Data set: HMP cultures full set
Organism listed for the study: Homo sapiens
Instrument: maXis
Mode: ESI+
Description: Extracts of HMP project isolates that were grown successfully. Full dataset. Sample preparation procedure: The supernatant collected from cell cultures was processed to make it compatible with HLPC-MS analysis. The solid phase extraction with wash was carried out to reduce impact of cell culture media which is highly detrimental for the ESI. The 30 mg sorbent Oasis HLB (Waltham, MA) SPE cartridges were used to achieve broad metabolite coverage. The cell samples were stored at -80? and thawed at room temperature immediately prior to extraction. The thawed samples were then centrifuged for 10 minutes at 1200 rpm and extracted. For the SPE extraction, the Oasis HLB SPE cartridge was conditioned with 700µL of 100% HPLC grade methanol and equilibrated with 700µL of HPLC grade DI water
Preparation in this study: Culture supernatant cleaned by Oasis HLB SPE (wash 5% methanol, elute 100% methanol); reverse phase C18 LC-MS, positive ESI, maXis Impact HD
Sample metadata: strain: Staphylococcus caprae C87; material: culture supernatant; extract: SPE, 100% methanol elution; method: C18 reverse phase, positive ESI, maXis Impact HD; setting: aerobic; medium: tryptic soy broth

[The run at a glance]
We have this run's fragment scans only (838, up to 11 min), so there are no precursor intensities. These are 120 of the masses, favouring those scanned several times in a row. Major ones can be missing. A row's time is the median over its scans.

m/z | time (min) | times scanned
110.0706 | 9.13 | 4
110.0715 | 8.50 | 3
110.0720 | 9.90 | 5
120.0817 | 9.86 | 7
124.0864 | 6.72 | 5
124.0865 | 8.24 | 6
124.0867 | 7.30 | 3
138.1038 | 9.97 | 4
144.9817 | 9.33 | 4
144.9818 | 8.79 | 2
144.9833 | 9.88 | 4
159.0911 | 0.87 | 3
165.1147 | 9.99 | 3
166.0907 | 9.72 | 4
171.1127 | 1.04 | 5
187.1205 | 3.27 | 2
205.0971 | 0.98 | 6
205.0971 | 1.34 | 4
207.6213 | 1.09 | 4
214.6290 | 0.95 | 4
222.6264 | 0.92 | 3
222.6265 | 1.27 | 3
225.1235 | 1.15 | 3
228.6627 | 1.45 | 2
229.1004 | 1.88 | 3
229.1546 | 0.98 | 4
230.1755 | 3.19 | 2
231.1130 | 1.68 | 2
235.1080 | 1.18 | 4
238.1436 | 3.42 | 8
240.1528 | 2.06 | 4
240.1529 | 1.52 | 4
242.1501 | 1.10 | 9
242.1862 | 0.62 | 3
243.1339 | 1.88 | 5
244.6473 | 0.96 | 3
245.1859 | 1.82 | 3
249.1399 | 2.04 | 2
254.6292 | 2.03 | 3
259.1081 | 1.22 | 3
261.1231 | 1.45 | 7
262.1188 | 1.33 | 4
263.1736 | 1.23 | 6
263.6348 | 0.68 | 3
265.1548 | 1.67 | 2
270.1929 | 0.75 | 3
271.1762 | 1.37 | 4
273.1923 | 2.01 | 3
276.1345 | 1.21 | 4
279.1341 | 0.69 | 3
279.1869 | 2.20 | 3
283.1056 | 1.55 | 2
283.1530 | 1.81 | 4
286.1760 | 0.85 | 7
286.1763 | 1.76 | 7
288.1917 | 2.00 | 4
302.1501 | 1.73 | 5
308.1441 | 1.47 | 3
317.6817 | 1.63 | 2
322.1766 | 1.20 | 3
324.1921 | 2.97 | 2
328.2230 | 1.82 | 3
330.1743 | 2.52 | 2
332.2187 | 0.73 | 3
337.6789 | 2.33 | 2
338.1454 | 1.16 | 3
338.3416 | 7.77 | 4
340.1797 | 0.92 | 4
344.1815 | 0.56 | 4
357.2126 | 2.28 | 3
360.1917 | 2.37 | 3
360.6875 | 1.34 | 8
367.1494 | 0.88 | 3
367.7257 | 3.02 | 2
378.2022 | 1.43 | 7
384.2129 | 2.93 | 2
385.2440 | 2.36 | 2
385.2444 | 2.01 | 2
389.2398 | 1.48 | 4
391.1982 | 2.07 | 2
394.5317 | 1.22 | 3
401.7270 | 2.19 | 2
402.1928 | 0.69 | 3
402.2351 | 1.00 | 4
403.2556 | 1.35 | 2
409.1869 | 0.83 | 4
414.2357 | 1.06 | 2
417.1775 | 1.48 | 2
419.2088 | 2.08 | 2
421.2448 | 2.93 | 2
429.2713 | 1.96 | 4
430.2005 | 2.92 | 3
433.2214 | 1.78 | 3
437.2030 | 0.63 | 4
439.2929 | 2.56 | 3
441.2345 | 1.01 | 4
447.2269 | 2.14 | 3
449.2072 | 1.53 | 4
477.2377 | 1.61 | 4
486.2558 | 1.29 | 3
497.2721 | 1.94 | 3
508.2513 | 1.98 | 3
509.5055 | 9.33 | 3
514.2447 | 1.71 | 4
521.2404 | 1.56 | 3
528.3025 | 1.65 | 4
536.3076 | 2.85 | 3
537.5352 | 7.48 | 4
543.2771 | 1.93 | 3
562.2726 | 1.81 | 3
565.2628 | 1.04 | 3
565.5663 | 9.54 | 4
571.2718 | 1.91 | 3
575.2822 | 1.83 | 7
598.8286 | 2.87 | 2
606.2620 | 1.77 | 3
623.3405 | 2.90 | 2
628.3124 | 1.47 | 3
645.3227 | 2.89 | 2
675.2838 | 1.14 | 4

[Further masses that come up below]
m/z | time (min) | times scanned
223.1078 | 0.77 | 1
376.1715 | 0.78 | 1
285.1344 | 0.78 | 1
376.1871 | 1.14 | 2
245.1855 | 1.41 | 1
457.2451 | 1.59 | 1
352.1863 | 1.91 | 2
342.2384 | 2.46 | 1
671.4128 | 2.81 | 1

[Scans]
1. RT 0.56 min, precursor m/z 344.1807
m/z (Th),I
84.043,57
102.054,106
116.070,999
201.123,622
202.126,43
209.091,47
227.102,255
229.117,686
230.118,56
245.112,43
[M+H]+ of C15H25N3O6; a weak lead is Val-Glu-Pro, CC(C)C(N)C(=O)NC(CCC(=O)O)C(=O)N1CCCC1C(=O)O or something close to it.
Annotated peaks: 245.112 C10H17N2O5+ (C5H9NO lost); 229.117 C10H17N2O4+ (C5H9NO2 lost); 227.102 C10H15N2O4+ (C5H11NO2 lost); 209.091 C10H13N2O3+ (C5H13NO3 lost); 201.123 C9H17N2O3+ (C6H9NO3 lost); 116.070 C5H10NO2+; 102.054 C4H8NO2+; 84.043 C4H6NO+

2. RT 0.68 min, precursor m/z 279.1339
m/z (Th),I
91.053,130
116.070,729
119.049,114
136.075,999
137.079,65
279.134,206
Neutral formula C14H18N2O4 ([M+H]+); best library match tyrosyl-proline, SMILES NC(Cc1ccc(O)cc1)C(=O)N1CCCC1C(=O)O.
Annotated peaks: 279.134 C14H19N2O4+ (precursor); 136.075 C8H10NO+ tyrosine immonium; 119.049 C8H7O+ (C6H12N2O3 lost); 116.070 C5H10NO2+ from *N1CCCC1C(=O)O; 91.053 C7H7+ benzyl/tropylium

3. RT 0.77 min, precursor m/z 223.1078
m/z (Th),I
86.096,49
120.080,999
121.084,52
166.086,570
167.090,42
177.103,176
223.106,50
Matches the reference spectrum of Glycyl-L-phenylalanine. Formula C11H14N2O3, ion [M+H]+, structure C(Cc1ccccc1)(NC(=O)CN)C(=O)O. A positional isomer or stereoisomer could give the same spectrum.
Annotated peaks: 223.106 C11H15N2O3+ (precursor); 177.103 C10H13N2O+ (CH2O2 lost); 166.086 C9H12NO2+ from *NC(Cc1ccccc1)C(=O)O

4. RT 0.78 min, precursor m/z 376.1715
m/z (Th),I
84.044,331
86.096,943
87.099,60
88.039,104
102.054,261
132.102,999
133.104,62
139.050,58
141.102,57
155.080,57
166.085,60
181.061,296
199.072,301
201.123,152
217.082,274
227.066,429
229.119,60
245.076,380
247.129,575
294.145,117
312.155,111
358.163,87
[M+H]+ of C15H25N3O8; a weak lead is Glu-Asp-Ile, CCC(C)C(NC(=O)C(CC(=O)O)NC(=O)C(N)CCC(=O)O)C(=O)O or something close to it.
Ranked candidates for C15H25N3O8 [M+H]+: 28% Glu-Asp-Ile, CCC(C)C(NC(=O)C(CC(=O)O)NC(=O)C(N)CCC(=O)O)C(=O)O; 5% Glu-Asp-Leu, CC(C)CC(NC(=O)C(CC(=O)O)NC(=O)C(N)CCC(=O)O)C(=O)O; 67% something else
Annotated peaks: 312.155 C14H22N3O5+ (CH2O2 + H2O lost); 294.145 C14H20N3O4+; 247.129 C10H19N2O5+ (C5H7NO3 lost); 245.076 C9H13N2O6+ (C6H13NO2 lost); 229.119 C10H17N2O4+ (C5H9NO4 lost); 227.066 C9H11N2O5+ (C6H15NO3 lost); 217.082 C8H13N2O5+ (C7H13NO3 lost); 201.123 C9H17N2O3+ (C6H9NO5 lost); 199.072 C8H11N2O4+ (C7H15NO4 lost); 181.061 C8H9N2O3+ (C7H17NO5 lost); 166.085 C9H12NO2+; 155.080 C7H11N2O2+; 141.102 C7H13N2O+; 139.050 C6H7N2O2+; 132.102 C6H14NO2+; 102.054 C4H8NO2+; 88.039 C3H6NO2+; 86.096 C5H12N+; 84.044 C4H6NO+

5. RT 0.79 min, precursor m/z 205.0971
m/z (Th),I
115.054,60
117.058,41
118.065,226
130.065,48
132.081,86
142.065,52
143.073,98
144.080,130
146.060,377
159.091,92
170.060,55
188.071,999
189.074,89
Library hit: Tryptophan; C11H12N2O2; [M+H]+; NC(Cc1c[nH]c2ccccc12)C(=O)O. Could also be O=C(O)CNCc1c[nH]c2ccccc12.
Annotated peaks: 188.071 C11H10NO2+ (NH3 lost); 170.060 C11H8NO+ (H2O + NH3 lost); 159.091 C10H11N2+ (CH2O2 lost); 146.060 C9H8NO+ (C2H5NO lost); 144.080 C10H10N+ (CH3NO2 lost); 142.065 C10H8N+ (CH5NO2 lost); 132.081 C9H10N+ (C2H3NO2 lost); 130.065 C9H8N+ (C2H5NO2 lost); 118.065 C8H8N+ (C3H5NO2 lost); 115.054 C9H7+ (C2H6N2O2 lost)

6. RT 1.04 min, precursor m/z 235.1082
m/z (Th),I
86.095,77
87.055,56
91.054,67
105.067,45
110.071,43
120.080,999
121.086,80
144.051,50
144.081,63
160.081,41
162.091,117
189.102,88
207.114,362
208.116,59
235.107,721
Likely CYCLO(-PHE-SER), O=C1NC(Cc2ccccc2)C(=O)NC1CO or a close isomer (C12H14N2O3, [M+H]+).
Annotated peaks: 235.107 C12H15N2O3+ (precursor); 189.102 C11H13N2O+ (CH2O2 lost); 162.091 C10H12NO+ (C2H3NO2 lost); 144.081 C10H10N+ (C2H5NO3 lost); 105.067 C3H9N2O2+ (C9H6O lost); 91.054 C7H7+ (C5H8N2O3 lost); 87.055 C3H7N2O+ (C9H8O2 lost)

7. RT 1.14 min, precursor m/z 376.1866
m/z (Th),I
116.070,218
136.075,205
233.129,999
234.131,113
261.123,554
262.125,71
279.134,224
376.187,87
Likely Pro-Tyr-Pro, O=C(NC(Cc1ccc(O)cc1)C(=O)N1CCCC1C(=O)O)C1CCCN1 or a close isomer (C19H25N3O5, [M+H]+).
Annotated peaks: 376.187 C19H26N3O5+ (precursor); 279.134 C14H19N2O4+ (C5H7NO lost); 261.123 C14H17N2O3+ (C5H9NO2 lost); 233.129 C13H17N2O2+ (C6H9NO3 lost); 136.075 C8H10NO+; 116.070 C5H10NO2+

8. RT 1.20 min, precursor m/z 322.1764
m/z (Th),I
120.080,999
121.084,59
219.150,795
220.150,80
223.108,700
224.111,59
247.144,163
Likely Val-Phe-Gly, CC(C)C(N)C(=O)NC(Cc1ccccc1)C(=O)NCC(=O)O or a close isomer (C16H23N3O4, [M+H]+).
Annotated peaks: 247.144 C14H19N2O2+ (C2H5NO2 lost); 223.108 C11H15N2O3+ (C5H9NO lost); 219.150 C13H19N2O+ (C3H5NO3 lost)

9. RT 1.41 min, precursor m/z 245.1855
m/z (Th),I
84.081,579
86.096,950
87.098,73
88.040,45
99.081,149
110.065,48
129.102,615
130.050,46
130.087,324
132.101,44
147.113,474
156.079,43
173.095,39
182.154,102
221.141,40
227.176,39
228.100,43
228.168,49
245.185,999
Tentatively 6-amino-2-(hexanoylamino)hexanoic acid, CCCCCC(=O)NC(CCCCN)C(=O)O (C12H24N2O3, [M+H]+).
Ranked candidates for C12H24N2O3 [M+H]+: 60% 6-amino-2-(hexanoylamino)hexanoic acid, CCCCCC(=O)NC(CCCCN)C(=O)O; 5% 2-amino-6-(hexanoylamino)hexanoic acid, CCCCCC(=O)NCCCCC(N)C(=O)O; 35% something else
Annotated peaks: 245.185 C12H25N2O3+ (precursor); 227.176 C12H23N2O2+ (H2O lost); 182.154 C11H20NO+ (CH5NO2 lost); 147.113 C6H15N2O2+ (C6H10O lost); 132.101 C6H14NO2+ (C6H11NO lost); 130.087 C6H12NO2+ (C6H13NO lost); 130.050 C5H8NO3+ (C7H17N lost); 129.102 C6H13N2O+ (C6H12O2 lost); 99.081 C6H11O+ (C6H14N2O2 lost); 88.040 C3H6NO2+ (C9H19NO lost); 86.096 C5H12N+ (C7H13NO3 lost); 84.081 C5H10N+ (C7H15NO3 lost)

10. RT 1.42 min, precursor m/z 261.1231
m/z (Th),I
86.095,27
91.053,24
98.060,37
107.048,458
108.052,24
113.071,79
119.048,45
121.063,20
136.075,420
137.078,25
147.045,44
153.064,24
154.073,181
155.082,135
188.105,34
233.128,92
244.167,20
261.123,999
Tentative: cyclo(tyrosyl-prolyl) (C14H16N2O3, [M+H]+), O=C1C(Cc2ccc(O)cc2)N=C(O)C2CCCN12, or a close isomer.
Annotated peaks: 261.123 C14H17N2O3+ (precursor); 233.128 C13H17N2O2+ (CO lost); 188.105 C12H14NO+ (C2H3NO2 lost); 155.082 C7H11N2O2+ (C7H6O lost); 154.073 C7H10N2O2+•; 153.064 C7H9N2O2+ (C7H8O lost); 136.075 C8H10NO+ (C6H7NO2 lost); 119.048 C8H7O+ (C6H10N2O2 lost); 113.071 C5H9N2O+ (C9H8O2 lost); 107.048 C7H7O+ (C7H10N2O2 lost); 98.060 C5H8NO+ (C9H9NO2 lost); 91.053 C7H7+ (C7H10N2O3 lost)

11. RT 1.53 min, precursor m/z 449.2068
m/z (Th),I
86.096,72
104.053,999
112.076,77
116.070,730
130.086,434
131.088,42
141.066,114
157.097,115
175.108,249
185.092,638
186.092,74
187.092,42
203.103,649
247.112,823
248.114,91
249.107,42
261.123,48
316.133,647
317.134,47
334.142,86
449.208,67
Likely CSCCC(NC(=O)C(NC(=O)C(N)C(C)O)C(C)O)C(=O)N1CCCC1C(=O)O or a close isomer (C18H32N4O7S, [M+H]+). Likely class: Carboxylic acids and derivatives.
Annotated peaks: 449.208 C18H33N4O7S+ (precursor); 334.142 C13H24N3O5S+ (C5H9NO2 lost); 249.107 C9H17N2O6+; 247.112 C10H19N2O3S+; 203.103 C8H15N2O4+; 185.092 C8H13N2O3+; 175.108 C7H15N2O3+; 157.097 C7H13N2O2+; 141.066 C6H9N2O2+; 130.086 C6H12NO2+; 116.070 C5H10NO2+; 112.076 C6H10NO+; 104.053 C4H10NS+; 86.096 C5H12N+

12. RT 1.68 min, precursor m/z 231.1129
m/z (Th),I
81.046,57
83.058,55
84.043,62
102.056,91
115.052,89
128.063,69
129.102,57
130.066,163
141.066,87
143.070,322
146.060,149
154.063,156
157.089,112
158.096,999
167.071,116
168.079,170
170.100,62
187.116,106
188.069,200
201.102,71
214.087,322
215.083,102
Likely Tetrahydroharman-3-carboxylic acid, CC1NC(C(=O)O)Cc2c1[nH]c1ccccc21 (C13H14N2O2, [M+H]+).
Ranked candidates for C13H14N2O2 [M+H]+: 83% Tetrahydroharman-3-carboxylic acid, CC1NC(C(=O)O)Cc2c1[nH]c1ccccc21; 4% CC1c2c([nH]c3ccccc23)CNC1C(=O)O; 13% something else
Annotated peaks: 214.087 C13H12NO2+ (NH3 lost); 201.102 C12H13N2O+ (CH2O lost); 188.069 C11H10NO2+ (C2H5N lost); 168.079 C12H10N+ (CH5NO2 lost); 158.096 C11H12N+ (C2H3NO2 lost); 157.089 C11H11N+•; 146.060 C9H8NO+ (C4H7NO lost); 141.066 C6H9N2O2+ (C7H6 lost); 102.056 C4H8NO2+ (C9H7N lost); 84.043 C4H6NO+ (C9H9NO lost); 81.046 C4H5N2+ (C9H10O2 lost)

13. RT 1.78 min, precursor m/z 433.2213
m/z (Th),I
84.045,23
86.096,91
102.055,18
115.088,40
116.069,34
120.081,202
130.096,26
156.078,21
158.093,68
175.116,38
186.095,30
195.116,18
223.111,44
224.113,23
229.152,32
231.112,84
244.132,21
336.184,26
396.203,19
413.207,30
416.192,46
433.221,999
[M+H]+ of C20H28N6O5; a weak lead is PyroGlu-Phe-Arg, NC(N)=NCCCC(NC(=O)C(Cc1ccccc1)NC(=O)C1CCC(=O)N1)C(=O)O or something close to it. A better scan would help confirm this.
Annotated peaks: 433.221 C20H29N6O5+ (precursor); 416.192 C20H26N5O5+ (NH3 lost); 244.132 C15H18NO2+ (C5H11N5O3 lost); 231.112 C13H15N2O2+; 224.113 C9H14N5O2+; 223.111 C16H15O+; 195.116 C15H15+; 158.093 C6H12N3O2+; 102.055 C4H8NO2+; 86.096 C5H12N+; 84.045 C4H6NO+

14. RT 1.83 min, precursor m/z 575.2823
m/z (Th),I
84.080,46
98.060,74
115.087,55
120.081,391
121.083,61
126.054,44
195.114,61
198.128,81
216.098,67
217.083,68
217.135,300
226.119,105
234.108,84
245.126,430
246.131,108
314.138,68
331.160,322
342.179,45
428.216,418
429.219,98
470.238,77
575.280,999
Likely NC(=O)CCC(NC(=O)C1CCCN1C(=O)C1CCCN1C(=O)C(N)Cc1ccccc1)C(=O)NC(CO)C(=O)O or a close isomer (C27H38N6O8, [M+H]+).
Annotated peaks: 575.280 C27H39N6O8+ (precursor); 470.238 C24H32N5O5+ (C3H7NO3 lost); 342.179 C19H24N3O3+; 331.160 C13H23N4O6+; 234.108 C8H16N3O5+; 217.083 C9H9N6O+; 216.098 C8H14N3O4+; 198.128 C14H16N+; 126.054 C6H8NO2+; 115.087 C5H11N2O+; 98.060 C5H8NO+; 84.080 C5H10N+

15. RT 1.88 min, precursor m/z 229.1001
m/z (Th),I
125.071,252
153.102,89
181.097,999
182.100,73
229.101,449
[M+H]+ of C10H16N2O2S; a weak lead is cyclo(methionylpropyl), CSCCC1NC(=O)C2CCCN2C1=O or something close to it.
Annotated peaks: 229.101 C10H17N2O2S+ (precursor); 181.097 C9H13N2O2+ (CH4S lost); 153.102 C8H13N2O+ (C2H4OS lost); 125.071 C6H9N2O+ (C4H8OS lost)

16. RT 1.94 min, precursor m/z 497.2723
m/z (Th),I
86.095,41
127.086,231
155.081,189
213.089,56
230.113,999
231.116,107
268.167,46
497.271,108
[M+H]+ of C22H36N6O7; a weak lead is CCC(C)C(NC(=O)C1CCCN1C(=O)CN)C(=O)N1CCCC1C(=O)NC(CC(N)=O)C(=O)O or something close to it.
Annotated peaks: 497.271 C22H37N6O7+ (precursor); 230.113 C9H16N3O4+; 213.089 C10H9N6+; 155.081 C7H11N2O2+; 127.086 C6H11N2O+; 86.095 C5H12N+

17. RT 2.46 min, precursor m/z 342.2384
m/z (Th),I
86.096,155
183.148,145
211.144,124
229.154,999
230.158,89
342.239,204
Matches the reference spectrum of diprotin A. Formula C17H31N3O4, ion [M+H]+, structure CCC(C)C(N)C(=O)N1CCCC1C(=O)NC(C(=O)O)C(C)CC. No standard was run, so an isomer is possible.
Annotated peaks: 342.239 C17H32N3O4+ (precursor); 229.154 C11H21N2O3+ (C6H11NO lost); 211.144 C11H19N2O2+ (C6H13NO2 lost); 183.148 C10H19N2O+ (C7H13NO3 lost); 86.096 C5H12N+

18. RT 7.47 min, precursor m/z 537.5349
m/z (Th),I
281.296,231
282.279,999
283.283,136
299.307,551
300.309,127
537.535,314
[M+H]+ of C34H68N2O2; a weak lead is N-[2-(hexadecanoylamino)ethyl]hexadecanamide, CCCCCCCCCCCCCCCC(=O)NCCNC(=O)CCCCCCCCCCCCCCC or something close to it.
Annotated peaks: 537.535 C34H69N2O2+ (precursor); 299.307 C18H39N2O+; 282.279 C18H36NO+; 281.296 C18H37N2+

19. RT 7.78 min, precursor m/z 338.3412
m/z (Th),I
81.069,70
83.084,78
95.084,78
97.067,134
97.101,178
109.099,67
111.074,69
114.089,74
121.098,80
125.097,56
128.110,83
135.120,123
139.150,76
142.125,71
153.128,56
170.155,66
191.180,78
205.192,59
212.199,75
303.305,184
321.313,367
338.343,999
Probably FA 22:1 amide, C22H43NO, as [M+H]+.

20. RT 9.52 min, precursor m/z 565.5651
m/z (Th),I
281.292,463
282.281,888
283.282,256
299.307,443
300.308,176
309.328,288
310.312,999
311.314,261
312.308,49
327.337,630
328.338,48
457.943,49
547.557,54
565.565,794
Likely N-[2-(hexadecanoylamino)ethyl]octadecanamide, CCCCCCCCCCCCCCCCCC(=O)NCCNC(=O)CCCCCCCCCCCCCCC or a close isomer (C36H72N2O2, [M+H]+). Likely class: Fatty Acyls. A better scan would help confirm this.
Annotated peaks: 565.565 C36H73N2O2+ (precursor); 547.557 C36H71N2O+ (H2O lost); 327.337 C20H43N2O+; 310.312 C20H40NO+; 299.307 C18H39N2O+; 281.292 C18H37N2+

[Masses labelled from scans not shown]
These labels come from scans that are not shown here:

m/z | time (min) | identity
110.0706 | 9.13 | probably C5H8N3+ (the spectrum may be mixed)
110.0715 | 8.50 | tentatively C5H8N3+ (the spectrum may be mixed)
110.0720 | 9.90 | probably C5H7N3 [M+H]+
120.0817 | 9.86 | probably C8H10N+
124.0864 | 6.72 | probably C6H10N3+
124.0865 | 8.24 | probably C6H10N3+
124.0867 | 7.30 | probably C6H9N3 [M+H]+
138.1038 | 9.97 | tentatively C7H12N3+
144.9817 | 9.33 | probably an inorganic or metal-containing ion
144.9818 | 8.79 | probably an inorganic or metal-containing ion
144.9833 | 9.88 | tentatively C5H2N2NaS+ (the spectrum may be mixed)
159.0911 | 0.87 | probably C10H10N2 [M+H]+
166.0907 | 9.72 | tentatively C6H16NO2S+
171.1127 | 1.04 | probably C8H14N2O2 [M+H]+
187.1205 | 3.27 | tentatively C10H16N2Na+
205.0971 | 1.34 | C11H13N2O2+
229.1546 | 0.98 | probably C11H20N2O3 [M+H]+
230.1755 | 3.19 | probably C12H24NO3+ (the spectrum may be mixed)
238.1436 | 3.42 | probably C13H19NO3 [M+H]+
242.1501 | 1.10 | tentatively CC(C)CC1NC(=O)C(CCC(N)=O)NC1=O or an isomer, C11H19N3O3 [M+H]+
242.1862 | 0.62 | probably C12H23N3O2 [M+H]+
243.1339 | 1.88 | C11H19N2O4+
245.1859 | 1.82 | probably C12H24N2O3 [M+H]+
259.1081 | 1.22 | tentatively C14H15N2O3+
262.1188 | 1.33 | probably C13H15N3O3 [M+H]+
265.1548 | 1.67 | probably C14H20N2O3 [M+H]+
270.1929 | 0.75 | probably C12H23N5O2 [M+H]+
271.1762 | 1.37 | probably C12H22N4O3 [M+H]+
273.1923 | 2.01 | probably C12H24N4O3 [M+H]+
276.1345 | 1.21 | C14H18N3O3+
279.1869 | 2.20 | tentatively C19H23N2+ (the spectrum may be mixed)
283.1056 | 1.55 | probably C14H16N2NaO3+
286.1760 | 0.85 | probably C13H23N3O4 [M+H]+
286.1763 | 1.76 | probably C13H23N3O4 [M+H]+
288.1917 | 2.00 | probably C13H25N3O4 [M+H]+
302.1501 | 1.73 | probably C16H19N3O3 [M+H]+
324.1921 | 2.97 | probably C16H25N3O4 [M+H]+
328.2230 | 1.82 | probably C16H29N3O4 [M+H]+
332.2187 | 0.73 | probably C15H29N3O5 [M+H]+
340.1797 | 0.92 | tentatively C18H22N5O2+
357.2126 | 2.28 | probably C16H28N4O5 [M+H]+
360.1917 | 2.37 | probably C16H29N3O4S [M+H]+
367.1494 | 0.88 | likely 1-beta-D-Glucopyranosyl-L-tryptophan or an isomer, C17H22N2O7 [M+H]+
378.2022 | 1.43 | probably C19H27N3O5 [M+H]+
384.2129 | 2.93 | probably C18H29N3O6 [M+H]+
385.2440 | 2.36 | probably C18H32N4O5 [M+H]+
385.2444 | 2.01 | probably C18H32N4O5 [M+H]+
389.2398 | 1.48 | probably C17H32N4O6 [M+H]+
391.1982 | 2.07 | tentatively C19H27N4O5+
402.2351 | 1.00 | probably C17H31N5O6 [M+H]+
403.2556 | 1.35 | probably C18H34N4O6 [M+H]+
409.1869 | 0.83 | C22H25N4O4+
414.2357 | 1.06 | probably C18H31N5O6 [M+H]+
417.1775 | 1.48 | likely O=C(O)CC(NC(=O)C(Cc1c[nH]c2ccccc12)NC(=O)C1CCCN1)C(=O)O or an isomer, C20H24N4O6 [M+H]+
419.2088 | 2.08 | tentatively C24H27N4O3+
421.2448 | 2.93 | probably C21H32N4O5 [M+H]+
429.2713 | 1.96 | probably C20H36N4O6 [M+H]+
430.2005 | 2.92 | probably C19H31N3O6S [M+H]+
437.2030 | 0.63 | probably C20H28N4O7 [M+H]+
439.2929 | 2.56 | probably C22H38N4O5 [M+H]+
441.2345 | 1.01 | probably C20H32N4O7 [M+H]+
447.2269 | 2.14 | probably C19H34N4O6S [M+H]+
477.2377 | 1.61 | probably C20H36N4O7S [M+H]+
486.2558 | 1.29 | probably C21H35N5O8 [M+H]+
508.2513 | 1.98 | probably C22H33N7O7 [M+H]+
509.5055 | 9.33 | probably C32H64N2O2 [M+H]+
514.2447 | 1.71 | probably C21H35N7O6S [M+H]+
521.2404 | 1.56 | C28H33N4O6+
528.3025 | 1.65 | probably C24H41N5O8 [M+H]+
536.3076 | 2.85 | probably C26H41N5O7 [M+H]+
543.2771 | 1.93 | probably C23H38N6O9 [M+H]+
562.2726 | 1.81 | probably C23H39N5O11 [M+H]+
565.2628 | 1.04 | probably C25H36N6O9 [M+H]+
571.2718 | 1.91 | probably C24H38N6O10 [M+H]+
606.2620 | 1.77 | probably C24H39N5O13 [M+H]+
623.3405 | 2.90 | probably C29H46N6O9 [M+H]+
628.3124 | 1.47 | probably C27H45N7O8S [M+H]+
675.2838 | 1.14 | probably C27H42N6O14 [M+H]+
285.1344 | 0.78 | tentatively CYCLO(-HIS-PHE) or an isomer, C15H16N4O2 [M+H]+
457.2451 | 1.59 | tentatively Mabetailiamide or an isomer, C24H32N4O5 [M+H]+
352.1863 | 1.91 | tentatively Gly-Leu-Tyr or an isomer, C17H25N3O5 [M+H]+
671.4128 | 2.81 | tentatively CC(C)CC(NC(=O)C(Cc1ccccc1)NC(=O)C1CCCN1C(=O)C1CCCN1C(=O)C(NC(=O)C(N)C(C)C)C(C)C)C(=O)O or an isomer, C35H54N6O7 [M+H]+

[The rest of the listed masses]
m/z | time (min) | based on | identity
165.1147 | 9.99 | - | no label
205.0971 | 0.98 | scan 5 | putatively Tryptophan or an isomer, C11H12N2O2 [M+H]+
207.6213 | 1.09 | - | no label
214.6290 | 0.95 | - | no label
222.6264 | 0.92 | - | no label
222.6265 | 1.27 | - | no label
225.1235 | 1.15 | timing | probably [M+H-NH3]+ of the molecule that gives 242.1501 (tentatively CC(C)CC1NC(=O)C(CCC(N)=O)NC1=O or an isomer)
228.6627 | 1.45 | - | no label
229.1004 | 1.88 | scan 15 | tentatively cyclo(methionylpropyl) or an isomer, C10H16N2O2S [M+H]+
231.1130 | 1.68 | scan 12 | likely Tetrahydroharman-3-carboxylic acid, C13H14N2O2 [M+H]+
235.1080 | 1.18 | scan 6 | likely CYCLO(-PHE-SER) or an isomer, C12H14N2O3 [M+H]+
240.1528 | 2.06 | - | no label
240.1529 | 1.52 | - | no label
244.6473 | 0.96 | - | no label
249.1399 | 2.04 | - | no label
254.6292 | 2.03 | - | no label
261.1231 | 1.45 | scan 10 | tentatively cyclo(tyrosyl-prolyl) or an isomer, C14H16N2O3 [M+H]+
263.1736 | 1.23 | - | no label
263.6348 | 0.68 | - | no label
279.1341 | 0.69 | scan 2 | putatively tyrosyl-proline, C14H18N2O4 [M+H]+
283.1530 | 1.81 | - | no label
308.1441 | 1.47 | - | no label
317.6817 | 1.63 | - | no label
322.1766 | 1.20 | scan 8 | likely Val-Phe-Gly or an isomer, C16H23N3O4 [M+H]+
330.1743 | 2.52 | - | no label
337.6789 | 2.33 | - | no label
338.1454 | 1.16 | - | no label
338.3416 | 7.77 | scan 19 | likely FA 22:1 amide, C22H43NO [M+H]+, usually a lab contaminant
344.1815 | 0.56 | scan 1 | tentatively Val-Glu-Pro or an isomer, C15H25N3O6 [M+H]+
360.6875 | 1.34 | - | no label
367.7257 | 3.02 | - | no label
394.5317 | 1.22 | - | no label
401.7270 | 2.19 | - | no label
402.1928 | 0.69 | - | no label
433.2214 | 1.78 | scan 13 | tentatively PyroGlu-Phe-Arg or an isomer, C20H28N6O5 [M+H]+
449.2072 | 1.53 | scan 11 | likely CSCCC(NC(=O)C(NC(=O)C(N)C(C)O)C(C)O)C(=O)N1CCCC1C(=O)O or an isomer, C18H32N4O7S [M+H]+
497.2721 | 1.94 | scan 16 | tentatively CCC(C)C(NC(=O)C1CCCN1C(=O)CN)C(=O)N1CCCC1C(=O)NC(CC(N)=O)C(=O)O or an isomer, C22H36N6O7 [M+H]+
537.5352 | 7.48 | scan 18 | tentatively N-[2-(hexadecanoylamino)ethyl]hexadecanamide or an isomer, C34H68N2O2 [M+H]+, usually a lab contaminant
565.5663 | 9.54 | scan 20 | likely N-[2-(hexadecanoylamino)ethyl]octadecanamide or an isomer, C36H72N2O2 [M+H]+, usually a lab contaminant
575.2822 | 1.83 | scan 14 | likely NC(=O)CCC(NC(=O)C1CCCN1C(=O)C1CCCN1C(=O)C(N)Cc1ccccc1)C(=O)NC(CO)C(=O)O or an isomer, C27H38N6O8 [M+H]+
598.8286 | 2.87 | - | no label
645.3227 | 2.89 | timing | probably [M+Na]+ of the molecule that gives 623.3405 (C29H46N6O9)
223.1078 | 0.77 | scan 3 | putatively Glycyl-L-phenylalanine, C11H14N2O3 [M+H]+
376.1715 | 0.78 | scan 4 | tentatively Glu-Asp-Ile or an isomer, C15H25N3O8 [M+H]+
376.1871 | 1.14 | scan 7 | likely Pro-Tyr-Pro or an isomer, C19H25N3O5 [M+H]+
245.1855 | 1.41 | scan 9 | tentatively 6-amino-2-(hexanoylamino)hexanoic acid, C12H24N2O3 [M+H]+
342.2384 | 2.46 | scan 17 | putatively diprotin A or an isomer, C17H31N3O4 [M+H]+

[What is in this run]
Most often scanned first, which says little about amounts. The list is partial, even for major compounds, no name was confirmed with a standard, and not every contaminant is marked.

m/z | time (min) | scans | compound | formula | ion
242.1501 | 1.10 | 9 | tentatively CC(C)CC1NC(=O)C(CCC(N)=O)NC1=O or an isomer | C11H19N3O3 | [M+H]+
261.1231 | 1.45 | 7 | tentatively cyclo(tyrosyl-prolyl) or an isomer | C14H16N2O3 | [M+H]+
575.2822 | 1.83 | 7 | likely NC(=O)CCC(NC(=O)C1CCCN1C(=O)C1CCCN1C(=O)C(N)Cc1ccccc1)C(=O)NC(CO)C(=O)O or an isomer | C27H38N6O8 | [M+H]+
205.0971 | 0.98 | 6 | putatively Tryptophan or an isomer | C11H12N2O2 | [M+H]+
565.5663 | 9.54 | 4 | likely N-[2-(hexadecanoylamino)ethyl]octadecanamide or an isomer, usually a lab contaminant | C36H72N2O2 | [M+H]+
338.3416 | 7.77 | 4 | likely FA 22:1 amide, usually a lab contaminant | C22H43NO | [M+H]+
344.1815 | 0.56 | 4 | tentatively Val-Glu-Pro or an isomer | C15H25N3O6 | [M+H]+
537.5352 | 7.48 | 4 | tentatively N-[2-(hexadecanoylamino)ethyl]hexadecanamide or an isomer, usually a lab contaminant | C34H68N2O2 | [M+H]+
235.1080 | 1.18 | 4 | likely CYCLO(-PHE-SER) or an isomer | C12H14N2O3 | [M+H]+
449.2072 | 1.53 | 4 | likely CSCCC(NC(=O)C(NC(=O)C(N)C(C)O)C(C)O)C(=O)N1CCCC1C(=O)O or an isomer | C18H32N4O7S | [M+H]+
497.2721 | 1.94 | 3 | tentatively CCC(C)C(NC(=O)C1CCCN1C(=O)CN)C(=O)N1CCCC1C(=O)NC(CC(N)=O)C(=O)O or an isomer | C22H36N6O7 | [M+H]+
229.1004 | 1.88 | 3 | tentatively cyclo(methionylpropyl) or an isomer | C10H16N2O2S | [M+H]+
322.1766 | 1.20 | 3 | likely Val-Phe-Gly or an isomer | C16H23N3O4 | [M+H]+
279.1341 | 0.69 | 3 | putatively tyrosyl-proline | C14H18N2O4 | [M+H]+
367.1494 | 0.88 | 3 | likely 1-beta-D-Glucopyranosyl-L-tryptophan or an isomer | C17H22N2O7 | [M+H]+
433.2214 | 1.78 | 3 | tentatively PyroGlu-Phe-Arg or an isomer | C20H28N6O5 | [M+H]+
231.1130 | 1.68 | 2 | likely Tetrahydroharman-3-carboxylic acid | C13H14N2O2 | [M+H]+
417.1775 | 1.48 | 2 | likely O=C(O)CC(NC(=O)C(Cc1c[nH]c2ccccc12)NC(=O)C1CCCN1)C(=O)O or an isomer | C20H24N4O6 | [M+H]+
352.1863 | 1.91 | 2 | tentatively Gly-Leu-Tyr or an isomer | C17H25N3O5 | [M+H]+
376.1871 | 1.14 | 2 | likely Pro-Tyr-Pro or an isomer | C19H25N3O5 | [M+H]+
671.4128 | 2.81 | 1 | tentatively CC(C)CC(NC(=O)C(Cc1ccccc1)NC(=O)C1CCCN1C(=O)C1CCCN1C(=O)C(NC(=O)C(N)C(C)C)C(C)C)C(=O)O or an isomer | C35H54N6O7 | [M+H]+
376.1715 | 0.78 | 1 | tentatively Glu-Asp-Ile or an isomer | C15H25N3O8 | [M+H]+
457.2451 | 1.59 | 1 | tentatively Mabetailiamide or an isomer | C24H32N4O5 | [M+H]+
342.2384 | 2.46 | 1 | putatively diprotin A or an isomer | C17H31N3O4 | [M+H]+
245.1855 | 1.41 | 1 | tentatively 6-amino-2-(hexanoylamino)hexanoic acid | C12H24N2O3 | [M+H]+
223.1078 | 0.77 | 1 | putatively Glycyl-L-phenylalanine | C11H14N2O3 | [M+H]+
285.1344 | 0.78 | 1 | tentatively CYCLO(-HIS-PHE) or an isomer | C15H16N4O2 | [M+H]+